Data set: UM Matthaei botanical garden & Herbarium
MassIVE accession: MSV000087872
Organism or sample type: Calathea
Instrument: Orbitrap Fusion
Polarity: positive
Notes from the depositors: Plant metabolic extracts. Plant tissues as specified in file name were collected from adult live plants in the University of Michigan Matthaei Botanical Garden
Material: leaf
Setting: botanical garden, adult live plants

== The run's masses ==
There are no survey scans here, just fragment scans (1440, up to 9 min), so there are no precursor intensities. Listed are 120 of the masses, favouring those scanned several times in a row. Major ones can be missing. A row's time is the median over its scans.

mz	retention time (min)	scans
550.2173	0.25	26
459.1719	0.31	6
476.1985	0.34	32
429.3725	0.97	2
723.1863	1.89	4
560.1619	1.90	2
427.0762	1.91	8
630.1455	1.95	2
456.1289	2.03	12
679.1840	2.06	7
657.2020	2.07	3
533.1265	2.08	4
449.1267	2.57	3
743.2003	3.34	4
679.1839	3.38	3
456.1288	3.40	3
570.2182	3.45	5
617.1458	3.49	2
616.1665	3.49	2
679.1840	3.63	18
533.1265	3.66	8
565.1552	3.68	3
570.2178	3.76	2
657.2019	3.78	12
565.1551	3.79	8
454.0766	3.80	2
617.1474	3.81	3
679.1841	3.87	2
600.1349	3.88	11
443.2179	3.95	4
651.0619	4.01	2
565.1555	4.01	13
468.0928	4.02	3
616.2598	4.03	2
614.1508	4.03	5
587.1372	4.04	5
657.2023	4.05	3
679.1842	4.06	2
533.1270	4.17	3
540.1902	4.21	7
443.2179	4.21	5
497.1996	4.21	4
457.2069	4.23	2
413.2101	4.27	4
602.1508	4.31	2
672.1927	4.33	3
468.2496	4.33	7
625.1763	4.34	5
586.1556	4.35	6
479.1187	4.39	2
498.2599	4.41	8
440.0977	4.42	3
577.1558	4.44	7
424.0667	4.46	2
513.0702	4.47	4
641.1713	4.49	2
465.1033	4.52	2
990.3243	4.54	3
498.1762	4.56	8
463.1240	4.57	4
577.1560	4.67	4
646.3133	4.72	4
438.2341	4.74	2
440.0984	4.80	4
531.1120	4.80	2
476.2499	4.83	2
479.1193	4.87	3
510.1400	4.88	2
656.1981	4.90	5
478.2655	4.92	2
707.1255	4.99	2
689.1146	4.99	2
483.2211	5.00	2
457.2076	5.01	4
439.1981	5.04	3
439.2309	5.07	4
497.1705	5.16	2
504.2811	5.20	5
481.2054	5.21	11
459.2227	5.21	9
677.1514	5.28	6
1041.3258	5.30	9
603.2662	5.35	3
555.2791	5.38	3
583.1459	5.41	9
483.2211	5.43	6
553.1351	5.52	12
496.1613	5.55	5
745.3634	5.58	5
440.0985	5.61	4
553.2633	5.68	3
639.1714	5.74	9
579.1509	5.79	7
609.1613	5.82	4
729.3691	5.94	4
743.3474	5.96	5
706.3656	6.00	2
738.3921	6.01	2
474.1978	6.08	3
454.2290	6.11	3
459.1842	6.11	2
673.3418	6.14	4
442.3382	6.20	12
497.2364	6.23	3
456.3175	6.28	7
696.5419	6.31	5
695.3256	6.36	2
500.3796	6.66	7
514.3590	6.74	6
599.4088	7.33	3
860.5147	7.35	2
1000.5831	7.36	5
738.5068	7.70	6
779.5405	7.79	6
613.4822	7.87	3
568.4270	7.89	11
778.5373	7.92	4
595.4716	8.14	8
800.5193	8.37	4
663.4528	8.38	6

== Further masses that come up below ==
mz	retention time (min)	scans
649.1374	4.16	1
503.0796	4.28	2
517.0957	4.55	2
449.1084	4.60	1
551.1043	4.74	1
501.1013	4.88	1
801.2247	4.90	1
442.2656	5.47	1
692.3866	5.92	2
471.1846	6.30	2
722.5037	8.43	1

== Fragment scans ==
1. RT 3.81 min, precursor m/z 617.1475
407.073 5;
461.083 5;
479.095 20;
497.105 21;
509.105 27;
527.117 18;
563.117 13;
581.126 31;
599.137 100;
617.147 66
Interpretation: [M+Na]+ of C27H30O15, probably Vicenin 2, O=c1cc(-c2ccc(O)cc2)oc2c(C3OC(CO)C(O)C(O)C3O)c(O)c(C3OC(CO)C(O)C(O)C3O)c(O)c12. Confidence 0.83. Class: Flavonoids.
Annotated peaks: 407.073: C20H16NaO8+; 479.095: C23H20NaO10+; 497.105: C23H22NaO11+; 509.105: C24H22NaO11+; 599.137: C27H28NaO14+ (H2O lost); 617.147: C27H30NaO15+ precursor
Candidates for C27H30O15 [M+Na]+, with the chance of each: Vicenin 2, O=c1cc(-c2ccc(O)cc2)oc2c(C3OC(CO)C(O)C(O)C3O)c(O)c(C3OC(CO)C(O)C(O)C3O)c(O)c12 0.83; O=c1c(-c2ccc(O)cc2)coc2c(C3OC(CO)C(O)C(O)C3O)c(O)c(C3OC(CO)C(O)C(O)C3O)c(O)c12 0.04; not listed 0.13

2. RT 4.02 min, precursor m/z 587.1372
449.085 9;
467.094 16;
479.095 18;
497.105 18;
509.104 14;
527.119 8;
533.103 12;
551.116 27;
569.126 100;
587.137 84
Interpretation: [M+Na]+ of C26H28O14. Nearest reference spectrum Schaftoside, O=c1cc(-c2ccc(O)cc2)oc2c(C3OCC(O)C(O)C3O)c(O)c(C3OC(CO)C(O)C(O)C3O)c(O)c12; the fit is partial, so an isomer is as likely. The spectrum does not separate it from Isoschaftoside (O=c1cc(-c2ccc(O)cc2)oc2c(C3OC(CO)C(O)C(O)C3O)c(O)c(C3OCC(O)C(O)C3O)c(O)c12).
Annotated peaks: 467.094: C22H20NaO10+; 479.095: C23H20NaO10+; 497.105: C23H22NaO11+ (C3H6O3 lost); 509.104: C24H22NaO11+ (C2H6O3 lost); 569.126: C26H26NaO13+ (H2O lost); 587.137: C26H28NaO14+ precursor

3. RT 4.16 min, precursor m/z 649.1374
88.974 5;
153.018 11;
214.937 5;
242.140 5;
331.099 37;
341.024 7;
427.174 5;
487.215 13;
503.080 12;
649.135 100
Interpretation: [M+Na]+ of C27H30O17; a weak lead is myricetin-3-rutinoside, CC1OC(OCC2OC(Oc3c(-c4cc(O)c(O)c(O)c4)oc4cc(O)cc(O)c4c3=O)C(O)C(O)C2O)C(O)C(O)C1O or something close to it. Confidence 0.59. Class: Flavonoids.
Annotated peaks: 153.018: C7H5O4+; 331.099: C12H20NaO9+; 503.080: C21H20NaO13+; 649.135: C27H30NaO17+ precursor
Candidates for C27H30O17 [M+Na]+, with the chance of each: myricetin-3-rutinoside, CC1OC(OCC2OC(Oc3c(-c4cc(O)c(O)c(O)c4)oc4cc(O)cc(O)c4c3=O)C(O)C(O)C2O)C(O)C(O)C1O 0.17; CC1OC(OCC2OC(Oc3cc(O)c4c(=O)c(O)c(-c5cc(O)c(O)c(O)c5)oc4c3)C(O)C(O)C2O)C(O)C(O)C1O 0.09; myricetin-O-hexosyl-deoxyhexoside, CC1OC(OC2C(Oc3c(-c4cc(O)c(O)c(O)c4)oc4cc(O)cc(O)c4c3=O)OC(CO)C(O)C2O)C(O)C(O)C1O 0.09; CC1OC(Oc2c(-c3cc(O)c(O)c(O)c3)oc3cc(O)cc(O)c3c2=O)C(O)C(OC2OC(CO)C(O)C(O)C2O)C1O 0.05; O=c1c(OC2OC(COC3OC(CO)CC(O)C3O)C(O)C(O)C2O)c(-c2cc(O)c(O)c(O)c2)oc2cc(O)cc(O)c12 0.04; not listed 0.56

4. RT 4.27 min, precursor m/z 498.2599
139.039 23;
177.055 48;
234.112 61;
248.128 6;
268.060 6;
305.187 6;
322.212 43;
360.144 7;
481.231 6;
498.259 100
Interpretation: [M+H]+ of C27H35N3O6: Di-feruloyl-spermidine, COc1cc(C=CC(=O)NCCCCNCCCNC(=O)C=Cc2ccc(O)c(OC)c2)ccc1O, or an isomer much like it. Confidence 0.95. Class: Phenols.
Annotated peaks: 139.039: C7H7O3+; 177.055: C10H9O3+; 234.112: C13H16NO3+; 248.128: C14H18NO3+; 268.060: C15H10NO4+; 305.187: C17H25N2O3+; 322.212: C17H28N3O3+; 360.144: C19H22NO6+; 498.259: C27H36N3O6+ precursor
Candidates for C27H35N3O6 [M+H]+, with the chance of each: Di-feruloyl-spermidine, COc1cc(C=CC(=O)NCCCCNCCCNC(=O)C=Cc2ccc(O)c(OC)c2)ccc1O 0.40; COc1cc(C=CC(=O)NCCCN(CCCCN)C(=O)C=Cc2ccc(O)c(OC)c2)ccc1O 0.14; COc1cc(C=CC(=O)NCCCCN(CCCN)C(=O)C=Cc2ccc(O)c(OC)c2)ccc1O 0.10; not listed 0.36

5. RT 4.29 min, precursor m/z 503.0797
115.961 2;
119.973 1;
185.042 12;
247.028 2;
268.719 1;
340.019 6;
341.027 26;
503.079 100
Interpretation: [M+Na]+ of C21H20O13; a weak lead is Myricetin-3-O-galactoside, O=c1c(OC2OC(CO)C(O)C(O)C2O)c(-c2cc(O)c(O)c(O)c2)oc2cc(O)cc(O)c12 or something close to it. Confidence 0.64. Class: Flavonoids.
Annotated peaks: 185.042: C6H10NaO5+; 340.019: C15H9NaO8+•; 341.027: C15H10NaO8+; 503.079: C21H20NaO13+ precursor

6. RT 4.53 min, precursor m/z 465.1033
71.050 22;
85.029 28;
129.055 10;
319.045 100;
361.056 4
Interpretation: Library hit: Myricitrin; C21H20O12; [M+H]+; CC1OC(Oc2c(-c3cc(O)c(O)c(O)c3)oc3cc(O)cc(O)c3c2=O)C(O)C(O)C1O. Isomers are not excluded.
Annotated peaks: 71.050: C4H7O+; 85.029: C4H5O2+; 129.055: C6H9O3+; 319.045: C15H11O8+; 361.056: C17H13O9+

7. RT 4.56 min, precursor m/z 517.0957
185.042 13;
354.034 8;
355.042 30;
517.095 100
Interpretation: [M+Na]+ of C22H22O13; a weak lead is Laricitrin 3-O-glucoside, COc1cc(-c2oc3cc(O)cc(O)c3c(=O)c2OC2OC(CO)C(O)C(O)C2O)cc(O)c1O or something close to it. Confidence 0.51. Class: Flavonoids.
Annotated peaks: 185.042: C6H10NaO5+; 354.034: C16H11NaO8+•; 355.042: C16H12NaO8+; 517.095: C22H22NaO13+ precursor
Candidates for C22H22O13 [M+Na]+, with the chance of each: Laricitrin 3-O-glucoside, COc1cc(-c2oc3cc(O)cc(O)c3c(=O)c2OC2OC(CO)C(O)C(O)C2O)cc(O)c1O 0.11; COc1c(O)cc2oc(-c3ccc(O)c(O)c3)c(OC3OC(CO)C(O)C(O)C3O)c(=O)c2c1O 0.03; not listed 0.86

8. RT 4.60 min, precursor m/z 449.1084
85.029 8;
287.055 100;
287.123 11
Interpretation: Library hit: Kaempferol-3-O-glucoside; C21H20O11; [M+H]+; O=c1c(OC2OC(CO)C(O)C(O)C2O)c(-c2ccc(O)cc2)oc2cc(O)cc(O)c12. Could also be Kaempferol-4'-glucoside (O=c1c(O)c(-c2ccc(OC3OC(CO)C(O)C(O)C3O)cc2)oc2cc(O)cc(O)c12). (Flavonoids).
Annotated peaks: 85.029: C4H5O2+; 287.055: C15H11O6+

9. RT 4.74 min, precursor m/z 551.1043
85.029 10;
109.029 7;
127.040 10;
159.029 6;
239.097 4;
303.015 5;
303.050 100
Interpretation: Level 2: Quercetin 3-O-malonylglucoside | C24H22O15 | [M+H]+ | O=C(O)CC(=O)OCC1OC(Oc2c(-c3ccc(O)c(O)c3)oc3cc(O)cc(O)c3c2=O)C(O)C(O)C1O Stereochemistry is not determined.
Annotated peaks: 85.029: C4H5O2+; 109.029: C6H5O2+; 127.040: C6H7O3+; 159.029: C6H7O5+; 303.050: C15H11O7+

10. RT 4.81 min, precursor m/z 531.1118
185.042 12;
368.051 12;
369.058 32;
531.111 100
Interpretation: [M+Na]+ of C23H24O13; probably Syringetin-3-O-glucoside, COc1cc(-c2oc3cc(O)cc(O)c3c(=O)c2OC2OC(CO)C(O)C(O)C2O)cc(OC)c1O or a near isomer. Confidence 0.83.
Annotated peaks: 185.042: C6H10NaO5+; 368.051: C17H13NaO8+•; 369.058: C17H14NaO8+; 531.111: C23H24NaO13+ precursor
Candidates for C23H24O13 [M+Na]+, with the chance of each: Syringetin-3-O-glucoside, COc1cc(-c2oc3cc(O)cc(O)c3c(=O)c2OC2OC(CO)C(O)C(O)C2O)cc(OC)c1O 0.08; eupatolitin 3-glucoside, COc1cc2oc(-c3ccc(O)c(O)c3)c(OC3OC(CO)C(O)C(O)C3O)c(=O)c2c(O)c1OC 0.04; not listed 0.88

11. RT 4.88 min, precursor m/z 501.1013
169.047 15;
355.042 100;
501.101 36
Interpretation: [M+Na]+ of C22H22O12; probably Mearnsitrin, COc1c(O)cc(-c2oc3cc(O)cc(O)c3c(=O)c2OC2OC(C)C(O)C(O)C2O)cc1O or a near isomer. Confidence 0.72.
Annotated peaks: 169.047: C6H10NaO4+; 355.042: C16H12NaO8+; 501.101: C22H22NaO12+ precursor

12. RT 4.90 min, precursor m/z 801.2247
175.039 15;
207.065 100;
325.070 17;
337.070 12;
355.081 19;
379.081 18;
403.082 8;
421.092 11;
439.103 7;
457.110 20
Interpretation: [M+H]+ of C38H40O19; a weak lead is COc1cc(C=CC(=O)OC2C(c3c(O)c(C4OC(CO)C(O)C(O)C4O)c4oc(-c5ccc(O)cc5)cc(=O)c4c3O)OC(CO)C(O)C2O)cc(OC)c1O or something close to it. Confidence 0.52. Class: Flavonoids.
Annotated peaks: 175.039: C10H7O3+; 207.065: C11H11O4+; 325.070: C18H13O6+; 337.070: C19H13O6+; 355.081: C19H15O7+; 379.081: C21H15O7+; 403.082: C23H15O7+; 421.092: C23H17O8+; 439.103: C23H19O9+

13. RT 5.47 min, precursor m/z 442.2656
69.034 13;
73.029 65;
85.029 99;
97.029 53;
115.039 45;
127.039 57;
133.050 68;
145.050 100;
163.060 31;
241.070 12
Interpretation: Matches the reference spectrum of 2-octoxy-6-[[(2S,3R,4S,5R)-3,4,5-trihydroxyoxan-2-yl]oxymethyl]oxane-3,4,5-triol. Formula C19H36O10, ion [M+NH4]+, structure CCCCCCCCOC1OC(COC2OCC(O)C(O)C2O)C(O)C(O)C1O. No standard was run, so an isomer is possible. (Lipids and lipid-like molecules > Fatty Acyls).
Annotated peaks: 69.034: C4H5O+; 73.029: C3H5O2+; 85.029: C4H5O2+; 97.029: C5H5O2+; 115.039: C5H7O3+; 127.039: C6H7O3+; 133.050: C5H9O4+; 145.050: C6H9O4+; 163.060: C6H11O5+; 241.070: C11H13O6+

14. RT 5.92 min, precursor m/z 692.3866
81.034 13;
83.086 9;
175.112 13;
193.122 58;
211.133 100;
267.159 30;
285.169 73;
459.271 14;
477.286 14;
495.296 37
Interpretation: Likely the lipid MGDG 24:4;O4 (C33H54O14, [M+NH4]+). Confidence 0.80.
Annotated peaks: 81.034: C5H5O+; 83.086: C6H11+; 175.112: C12H15O+; 193.122: C12H17O2+; 211.133: C12H19O3+; 267.159: C15H23O4+; 285.169: C15H25O5+; 495.296: C27H43O8+

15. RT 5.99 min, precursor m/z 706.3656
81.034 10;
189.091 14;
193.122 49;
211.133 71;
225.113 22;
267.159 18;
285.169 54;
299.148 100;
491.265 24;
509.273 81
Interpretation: A weak lead: MGDG 24:5;O5, C33H52O15, [M+NH4]+. Confidence 0.64.
Annotated peaks: 81.034: C5H5O+; 189.091: C12H13O2+; 193.122: C12H17O2+; 211.133: C12H19O3+; 225.113: C12H17O4+; 267.159: C15H23O4+; 285.169: C15H25O5+; 299.148: C15H23O6+; 509.273: C27H41O9+

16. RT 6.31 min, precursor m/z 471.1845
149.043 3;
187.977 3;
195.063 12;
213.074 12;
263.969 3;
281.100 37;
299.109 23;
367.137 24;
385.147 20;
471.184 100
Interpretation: [M+Na]+ of C20H32O11, probably CC(O)CC(=O)OC(C)CC(=O)OC(C)CC(=O)OC(C)CC(=O)OC(C)CC(=O)O. Confidence 0.78. Class: Carboxylic acids and derivatives.
Annotated peaks: 195.063: C8H12NaO4+; 213.074: C8H14NaO5+; 281.100: C12H18NaO6+; 299.109: C12H20NaO7+; 367.137: C16H24NaO8+; 385.147: C16H26NaO9+ (C4H6O2 lost); 471.184: C20H32NaO11+ precursor
Candidates for C20H32O11 [M+Na]+, with the chance of each: CC(O)CC(=O)OC(C)CC(=O)OC(C)CC(=O)OC(C)CC(=O)OC(C)CC(=O)O 0.78; not listed 0.22

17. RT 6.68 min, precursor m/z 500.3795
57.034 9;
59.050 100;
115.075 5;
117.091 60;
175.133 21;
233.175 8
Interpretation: [M+NH4]+ of C24H50O9, probably PPG (8), CC(O)COC(C)COC(C)COC(C)COC(C)COC(C)COC(C)COC(C)CO. Confidence 0.72.
Annotated peaks: 57.034: C3H5O+; 59.050: C3H7O+; 115.075: C6H11O2+; 117.091: C6H13O2+; 175.133: C9H19O3+; 233.175: C12H25O4+
Candidates for C24H50O9 [M+NH4]+, with the chance of each: PPG (8), CC(O)COC(C)COC(C)COC(C)COC(C)COC(C)COC(C)COC(C)CO 0.72; CC(O)COC(C)COC(C)COC(C)COCC(C)OCC(C)OCC(C)OCC(C)O 0.06; not listed 0.22

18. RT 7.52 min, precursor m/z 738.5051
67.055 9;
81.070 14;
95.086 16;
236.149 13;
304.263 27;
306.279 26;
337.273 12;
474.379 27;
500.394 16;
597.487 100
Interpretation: PE 36:5, C41H72NO8P, [M+H]+; phosphatidylethanolamine by its class-specific fragments.
Annotated peaks: 67.055: C5H7+; 81.070: C6H9+; 95.086: C7H11+; 236.149: C10H22NO5+; 304.263: C20H34NO+; 306.279: C20H36NO+; 337.273: C21H37O3+

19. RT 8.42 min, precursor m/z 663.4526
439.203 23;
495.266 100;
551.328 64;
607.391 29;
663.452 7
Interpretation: [M+H]+ of Tris(2,4-di-tert-butylphenyl)phosphate (C42H63O4P); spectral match. CC(C)(C)c1ccc(OP(=O)(Oc2ccc(C(C)(C)C)cc2C(C)(C)C)Oc2ccc(C(C)(C)C)cc2C(C)(C)C)c(C(C)(C)C)c1. (Organic acids and derivatives > Organic phosphoric acids and derivatives).
Annotated peaks: 439.203: C26H32O4P+; 495.266: C30H40O4P+; 551.328: C34H48O4P+; 607.391: C38H56O4P+ (C4H8 lost); 663.452: C42H64O4P+ precursor

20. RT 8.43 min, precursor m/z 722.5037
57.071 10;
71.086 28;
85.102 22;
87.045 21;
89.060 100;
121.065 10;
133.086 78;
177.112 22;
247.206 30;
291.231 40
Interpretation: [M+NH4]+ of C37H68O12; a weak lead is CCCCCCCCCc1ccc(OCCOCCOCCOCCOCCOCCOCCOCCOCCOCCOCCO)cc1 or something close to it. Confidence 0.53. Class: Phenol ethers.
Annotated peaks: 57.071: C4H9+; 71.086: C5H11+; 85.102: C6H13+; 87.045: C4H7O2+; 89.060: C4H9O2+; 121.065: C8H9O+; 133.086: C6H13O3+; 177.112: C8H17O4+; 247.206: C17H27O+; 291.231: C19H31O2+
Candidates for C37H68O12 [M+NH4]+, with the chance of each: CCCCCCCCCc1ccc(OCCOCCOCCOCCOCCOCCOCCOCCOCCOCCOCCO)cc1 0.37; CCCCCCC(C)(C)c1ccc(OCCOCCOCCOCCOCCOCCOCCOCCOCCOCCOCCO)cc1 0.11; CCC(C)CCC(CC)c1ccc(OCCOCCOCCOCCOCCOCCOCCOCCOCCOCCOCCO)cc1 0.06; not listed 0.46

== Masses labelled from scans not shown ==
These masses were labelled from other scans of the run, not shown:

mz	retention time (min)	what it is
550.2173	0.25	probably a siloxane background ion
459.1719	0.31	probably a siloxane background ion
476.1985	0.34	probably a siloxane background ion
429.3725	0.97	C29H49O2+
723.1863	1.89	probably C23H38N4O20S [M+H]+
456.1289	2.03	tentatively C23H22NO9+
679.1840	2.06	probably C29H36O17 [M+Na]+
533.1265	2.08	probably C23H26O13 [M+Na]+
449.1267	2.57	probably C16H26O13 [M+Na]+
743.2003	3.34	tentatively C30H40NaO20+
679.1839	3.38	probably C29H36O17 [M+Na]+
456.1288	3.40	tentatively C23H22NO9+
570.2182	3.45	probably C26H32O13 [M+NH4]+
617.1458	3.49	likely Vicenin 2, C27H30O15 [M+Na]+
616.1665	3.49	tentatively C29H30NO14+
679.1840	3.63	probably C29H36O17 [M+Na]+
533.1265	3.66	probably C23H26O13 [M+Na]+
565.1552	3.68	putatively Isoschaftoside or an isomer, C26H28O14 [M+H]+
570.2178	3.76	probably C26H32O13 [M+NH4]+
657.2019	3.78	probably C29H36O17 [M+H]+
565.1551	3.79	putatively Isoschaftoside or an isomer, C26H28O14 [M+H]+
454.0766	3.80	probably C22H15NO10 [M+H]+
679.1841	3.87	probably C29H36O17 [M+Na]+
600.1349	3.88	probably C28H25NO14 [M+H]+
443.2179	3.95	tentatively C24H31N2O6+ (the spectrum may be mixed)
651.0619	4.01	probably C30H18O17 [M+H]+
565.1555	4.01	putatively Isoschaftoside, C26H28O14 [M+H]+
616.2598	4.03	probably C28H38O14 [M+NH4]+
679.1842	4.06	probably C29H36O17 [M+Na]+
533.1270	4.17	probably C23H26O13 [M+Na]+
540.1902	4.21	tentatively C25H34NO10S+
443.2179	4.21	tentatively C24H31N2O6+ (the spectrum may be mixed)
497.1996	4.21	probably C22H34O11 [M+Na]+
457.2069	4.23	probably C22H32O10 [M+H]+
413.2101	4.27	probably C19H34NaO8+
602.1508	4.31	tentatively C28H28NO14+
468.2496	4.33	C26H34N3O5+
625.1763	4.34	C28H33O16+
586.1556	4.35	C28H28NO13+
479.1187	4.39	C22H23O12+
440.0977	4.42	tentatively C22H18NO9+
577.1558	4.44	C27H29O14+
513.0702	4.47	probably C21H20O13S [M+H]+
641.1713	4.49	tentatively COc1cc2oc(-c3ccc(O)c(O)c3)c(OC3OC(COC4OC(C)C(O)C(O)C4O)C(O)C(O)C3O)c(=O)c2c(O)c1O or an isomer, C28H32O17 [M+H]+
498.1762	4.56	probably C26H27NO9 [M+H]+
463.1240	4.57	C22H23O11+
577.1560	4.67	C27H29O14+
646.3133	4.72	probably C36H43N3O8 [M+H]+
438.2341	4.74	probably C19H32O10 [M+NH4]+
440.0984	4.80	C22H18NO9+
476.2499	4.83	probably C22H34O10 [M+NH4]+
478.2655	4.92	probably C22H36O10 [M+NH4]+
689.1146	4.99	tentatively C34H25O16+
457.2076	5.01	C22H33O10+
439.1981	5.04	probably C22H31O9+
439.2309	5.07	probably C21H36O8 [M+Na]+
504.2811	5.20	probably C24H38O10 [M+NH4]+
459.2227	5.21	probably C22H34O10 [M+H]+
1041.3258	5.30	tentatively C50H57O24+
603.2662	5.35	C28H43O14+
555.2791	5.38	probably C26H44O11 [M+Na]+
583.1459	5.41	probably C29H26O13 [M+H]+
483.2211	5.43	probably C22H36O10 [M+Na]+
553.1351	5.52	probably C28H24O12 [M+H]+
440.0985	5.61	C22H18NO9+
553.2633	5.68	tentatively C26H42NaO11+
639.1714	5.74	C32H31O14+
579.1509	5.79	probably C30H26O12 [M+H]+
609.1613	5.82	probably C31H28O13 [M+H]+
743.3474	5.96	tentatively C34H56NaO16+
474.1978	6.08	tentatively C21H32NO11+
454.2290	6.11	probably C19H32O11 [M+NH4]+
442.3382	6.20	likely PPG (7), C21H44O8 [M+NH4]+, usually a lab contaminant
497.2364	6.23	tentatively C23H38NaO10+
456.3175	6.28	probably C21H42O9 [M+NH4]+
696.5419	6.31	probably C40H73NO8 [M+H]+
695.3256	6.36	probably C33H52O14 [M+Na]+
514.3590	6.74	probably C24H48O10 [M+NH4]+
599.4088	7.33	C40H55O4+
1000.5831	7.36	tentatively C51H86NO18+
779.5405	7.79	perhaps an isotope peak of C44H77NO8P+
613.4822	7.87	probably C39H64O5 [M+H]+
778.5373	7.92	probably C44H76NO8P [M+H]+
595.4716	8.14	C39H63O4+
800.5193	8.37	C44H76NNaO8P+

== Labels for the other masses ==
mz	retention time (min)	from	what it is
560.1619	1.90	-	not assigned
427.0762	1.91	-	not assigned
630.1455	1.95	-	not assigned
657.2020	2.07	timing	probably [M+H]+ of the molecule that gives 679.1840 (C29H36O17)
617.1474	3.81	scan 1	likely Vicenin 2, C27H30O15 [M+Na]+
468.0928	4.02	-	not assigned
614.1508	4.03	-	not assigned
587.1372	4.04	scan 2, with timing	tentatively Schaftoside or an isomer, C26H28O14 [M+Na]+, though it may just be [M+Na]+ of the molecule that gives 565.1555 (putatively Isoschaftoside)
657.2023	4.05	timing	probably [M+H]+ of the molecule that gives 679.1842 (C29H36O17)
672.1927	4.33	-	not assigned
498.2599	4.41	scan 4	Di-feruloyl-spermidine or an isomer, C27H35N3O6 [M+H]+
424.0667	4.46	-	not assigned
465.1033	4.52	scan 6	putatively Myricitrin or an isomer, C21H20O12 [M+H]+
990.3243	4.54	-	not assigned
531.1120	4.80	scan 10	likely Syringetin-3-O-glucoside or an isomer, C23H24O13 [M+Na]+
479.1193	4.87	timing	probably [M+H]+ of the molecule that gives 501.1013 (likely Mearnsitrin or an isomer)
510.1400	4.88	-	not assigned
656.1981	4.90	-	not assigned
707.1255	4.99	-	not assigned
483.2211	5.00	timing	probably [M+Na]+ of the molecule that gives 478.2655 (C22H36O10)
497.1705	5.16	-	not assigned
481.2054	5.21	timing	probably [M+Na]+ of the molecule that gives 459.2227 (C22H34O10)
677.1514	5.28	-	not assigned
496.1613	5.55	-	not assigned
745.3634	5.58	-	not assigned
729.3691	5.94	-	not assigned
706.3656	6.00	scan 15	tentatively MGDG 24:5;O5, C33H52O15 [M+NH4]+
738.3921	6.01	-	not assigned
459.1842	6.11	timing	probably [M+Na]+ of the molecule that gives 454.2290 (C19H32O11)
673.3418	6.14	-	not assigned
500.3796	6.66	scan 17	likely PPG (8), C24H50O9 [M+NH4]+, usually a lab contaminant
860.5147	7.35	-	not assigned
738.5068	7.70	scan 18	PE 36:5, C41H72NO8P [M+H]+
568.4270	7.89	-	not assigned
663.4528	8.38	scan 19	putatively Tris(2,4-di-tert-butylphenyl)phosphate, C42H63O4P [M+H]+, usually a lab contaminant
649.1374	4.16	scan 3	tentatively myricetin-3-rutinoside or an isomer, C27H30O17 [M+Na]+
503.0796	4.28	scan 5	tentatively Myricetin-3-O-galactoside or an isomer, C21H20O13 [M+Na]+
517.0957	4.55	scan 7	tentatively Laricitrin 3-O-glucoside or an isomer, C22H22O13 [M+Na]+
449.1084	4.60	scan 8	putatively Kaempferol-3-O-glucoside or an isomer, C21H20O11 [M+H]+
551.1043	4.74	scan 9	putatively Quercetin 3-O-malonylglucoside or an isomer, C24H22O15 [M+H]+
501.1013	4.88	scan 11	likely Mearnsitrin or an isomer, C22H22O12 [M+Na]+
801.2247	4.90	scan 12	tentatively COc1cc(C=CC(=O)OC2C(c3c(O)c(C4OC(CO)C(O)C(O)C4O)c4oc(-c5ccc(O)cc5)cc(=O)c4c3O)OC(CO)C(O)C2O)cc(OC)c1O or an isomer, C38H40O19 [M+H]+
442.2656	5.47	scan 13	putatively 2-octoxy-6-[[(2S,3R,4S,5R)-3,4,5-trihydroxyoxan-2-yl]oxymethyl]oxane-3,4,5-triol or an isomer, C19H36O10 [M+NH4]+
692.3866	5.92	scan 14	likely MGDG 24:4;O4, C33H54O14 [M+NH4]+
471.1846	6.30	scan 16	likely CC(O)CC(=O)OC(C)CC(=O)OC(C)CC(=O)OC(C)CC(=O)OC(C)CC(=O)O, C20H32O11 [M+Na]+
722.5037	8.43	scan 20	tentatively CCCCCCCCCc1ccc(OCCOCCOCCOCCOCCOCCOCCOCCOCCOCCOCCO)cc1 or an isomer, C37H68O12 [M+NH4]+, usually a lab contaminant

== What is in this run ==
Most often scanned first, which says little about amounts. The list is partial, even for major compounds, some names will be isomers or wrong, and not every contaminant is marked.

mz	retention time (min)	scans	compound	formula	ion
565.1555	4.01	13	putatively Isoschaftoside	C26H28O14	[M+H]+
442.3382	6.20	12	likely PPG (7), usually a lab contaminant	C21H44O8	[M+NH4]+
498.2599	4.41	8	Di-feruloyl-spermidine or an isomer	C27H35N3O6	[M+H]+
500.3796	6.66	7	likely PPG (8), usually a lab contaminant	C24H50O9	[M+NH4]+
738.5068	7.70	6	PE 36:5	C41H72NO8P	[M+H]+
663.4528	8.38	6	putatively Tris(2,4-di-tert-butylphenyl)phosphate, usually a lab contaminant	C42H63O4P	[M+H]+
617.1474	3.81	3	likely Vicenin 2	C27H30O15	[M+Na]+
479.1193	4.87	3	likely Mearnsitrin or an isomer	C22H22O12	probably [M+H]+
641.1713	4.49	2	tentatively COc1cc2oc(-c3ccc(O)c(O)c3)c(OC3OC(COC4OC(C)C(O)C(O)C4O)C(O)C(O)C3O)c(=O)c2c(O)c1O or an isomer	C28H32O17	[M+H]+
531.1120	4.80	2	likely Syringetin-3-O-glucoside or an isomer	C23H24O13	[M+Na]+
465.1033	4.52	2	putatively Myricitrin or an isomer	C21H20O12	[M+H]+
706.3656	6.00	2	tentatively MGDG 24:5;O5	C33H52O15	[M+NH4]+
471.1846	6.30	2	likely CC(O)CC(=O)OC(C)CC(=O)OC(C)CC(=O)OC(C)CC(=O)OC(C)CC(=O)O	C20H32O11	[M+Na]+
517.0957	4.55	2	tentatively Laricitrin 3-O-glucoside or an isomer	C22H22O13	[M+Na]+
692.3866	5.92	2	likely MGDG 24:4;O4	C33H54O14	[M+NH4]+
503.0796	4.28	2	tentatively Myricetin-3-O-galactoside or an isomer	C21H20O13	[M+Na]+
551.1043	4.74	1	putatively Quercetin 3-O-malonylglucoside or an isomer	C24H22O15	[M+H]+
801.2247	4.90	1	tentatively COc1cc(C=CC(=O)OC2C(c3c(O)c(C4OC(CO)C(O)C(O)C4O)c4oc(-c5ccc(O)cc5)cc(=O)c4c3O)OC(CO)C(O)C2O)cc(OC)c1O or an isomer	C38H40O19	[M+H]+
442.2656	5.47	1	putatively 2-octoxy-6-[[(2S,3R,4S,5R)-3,4,5-trihydroxyoxan-2-yl]oxymethyl]oxane-3,4,5-triol or an isomer	C19H36O10	[M+NH4]+
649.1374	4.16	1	tentatively myricetin-3-rutinoside or an isomer	C27H30O17	[M+Na]+
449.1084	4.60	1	putatively Kaempferol-3-O-glucoside or an isomer	C21H20O11	[M+H]+
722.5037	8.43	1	tentatively CCCCCCCCCc1ccc(OCCOCCOCCOCCOCCOCCOCCOCCOCCOCCOCCO)cc1 or an isomer, usually a lab contaminant	C37H68O12	[M+NH4]+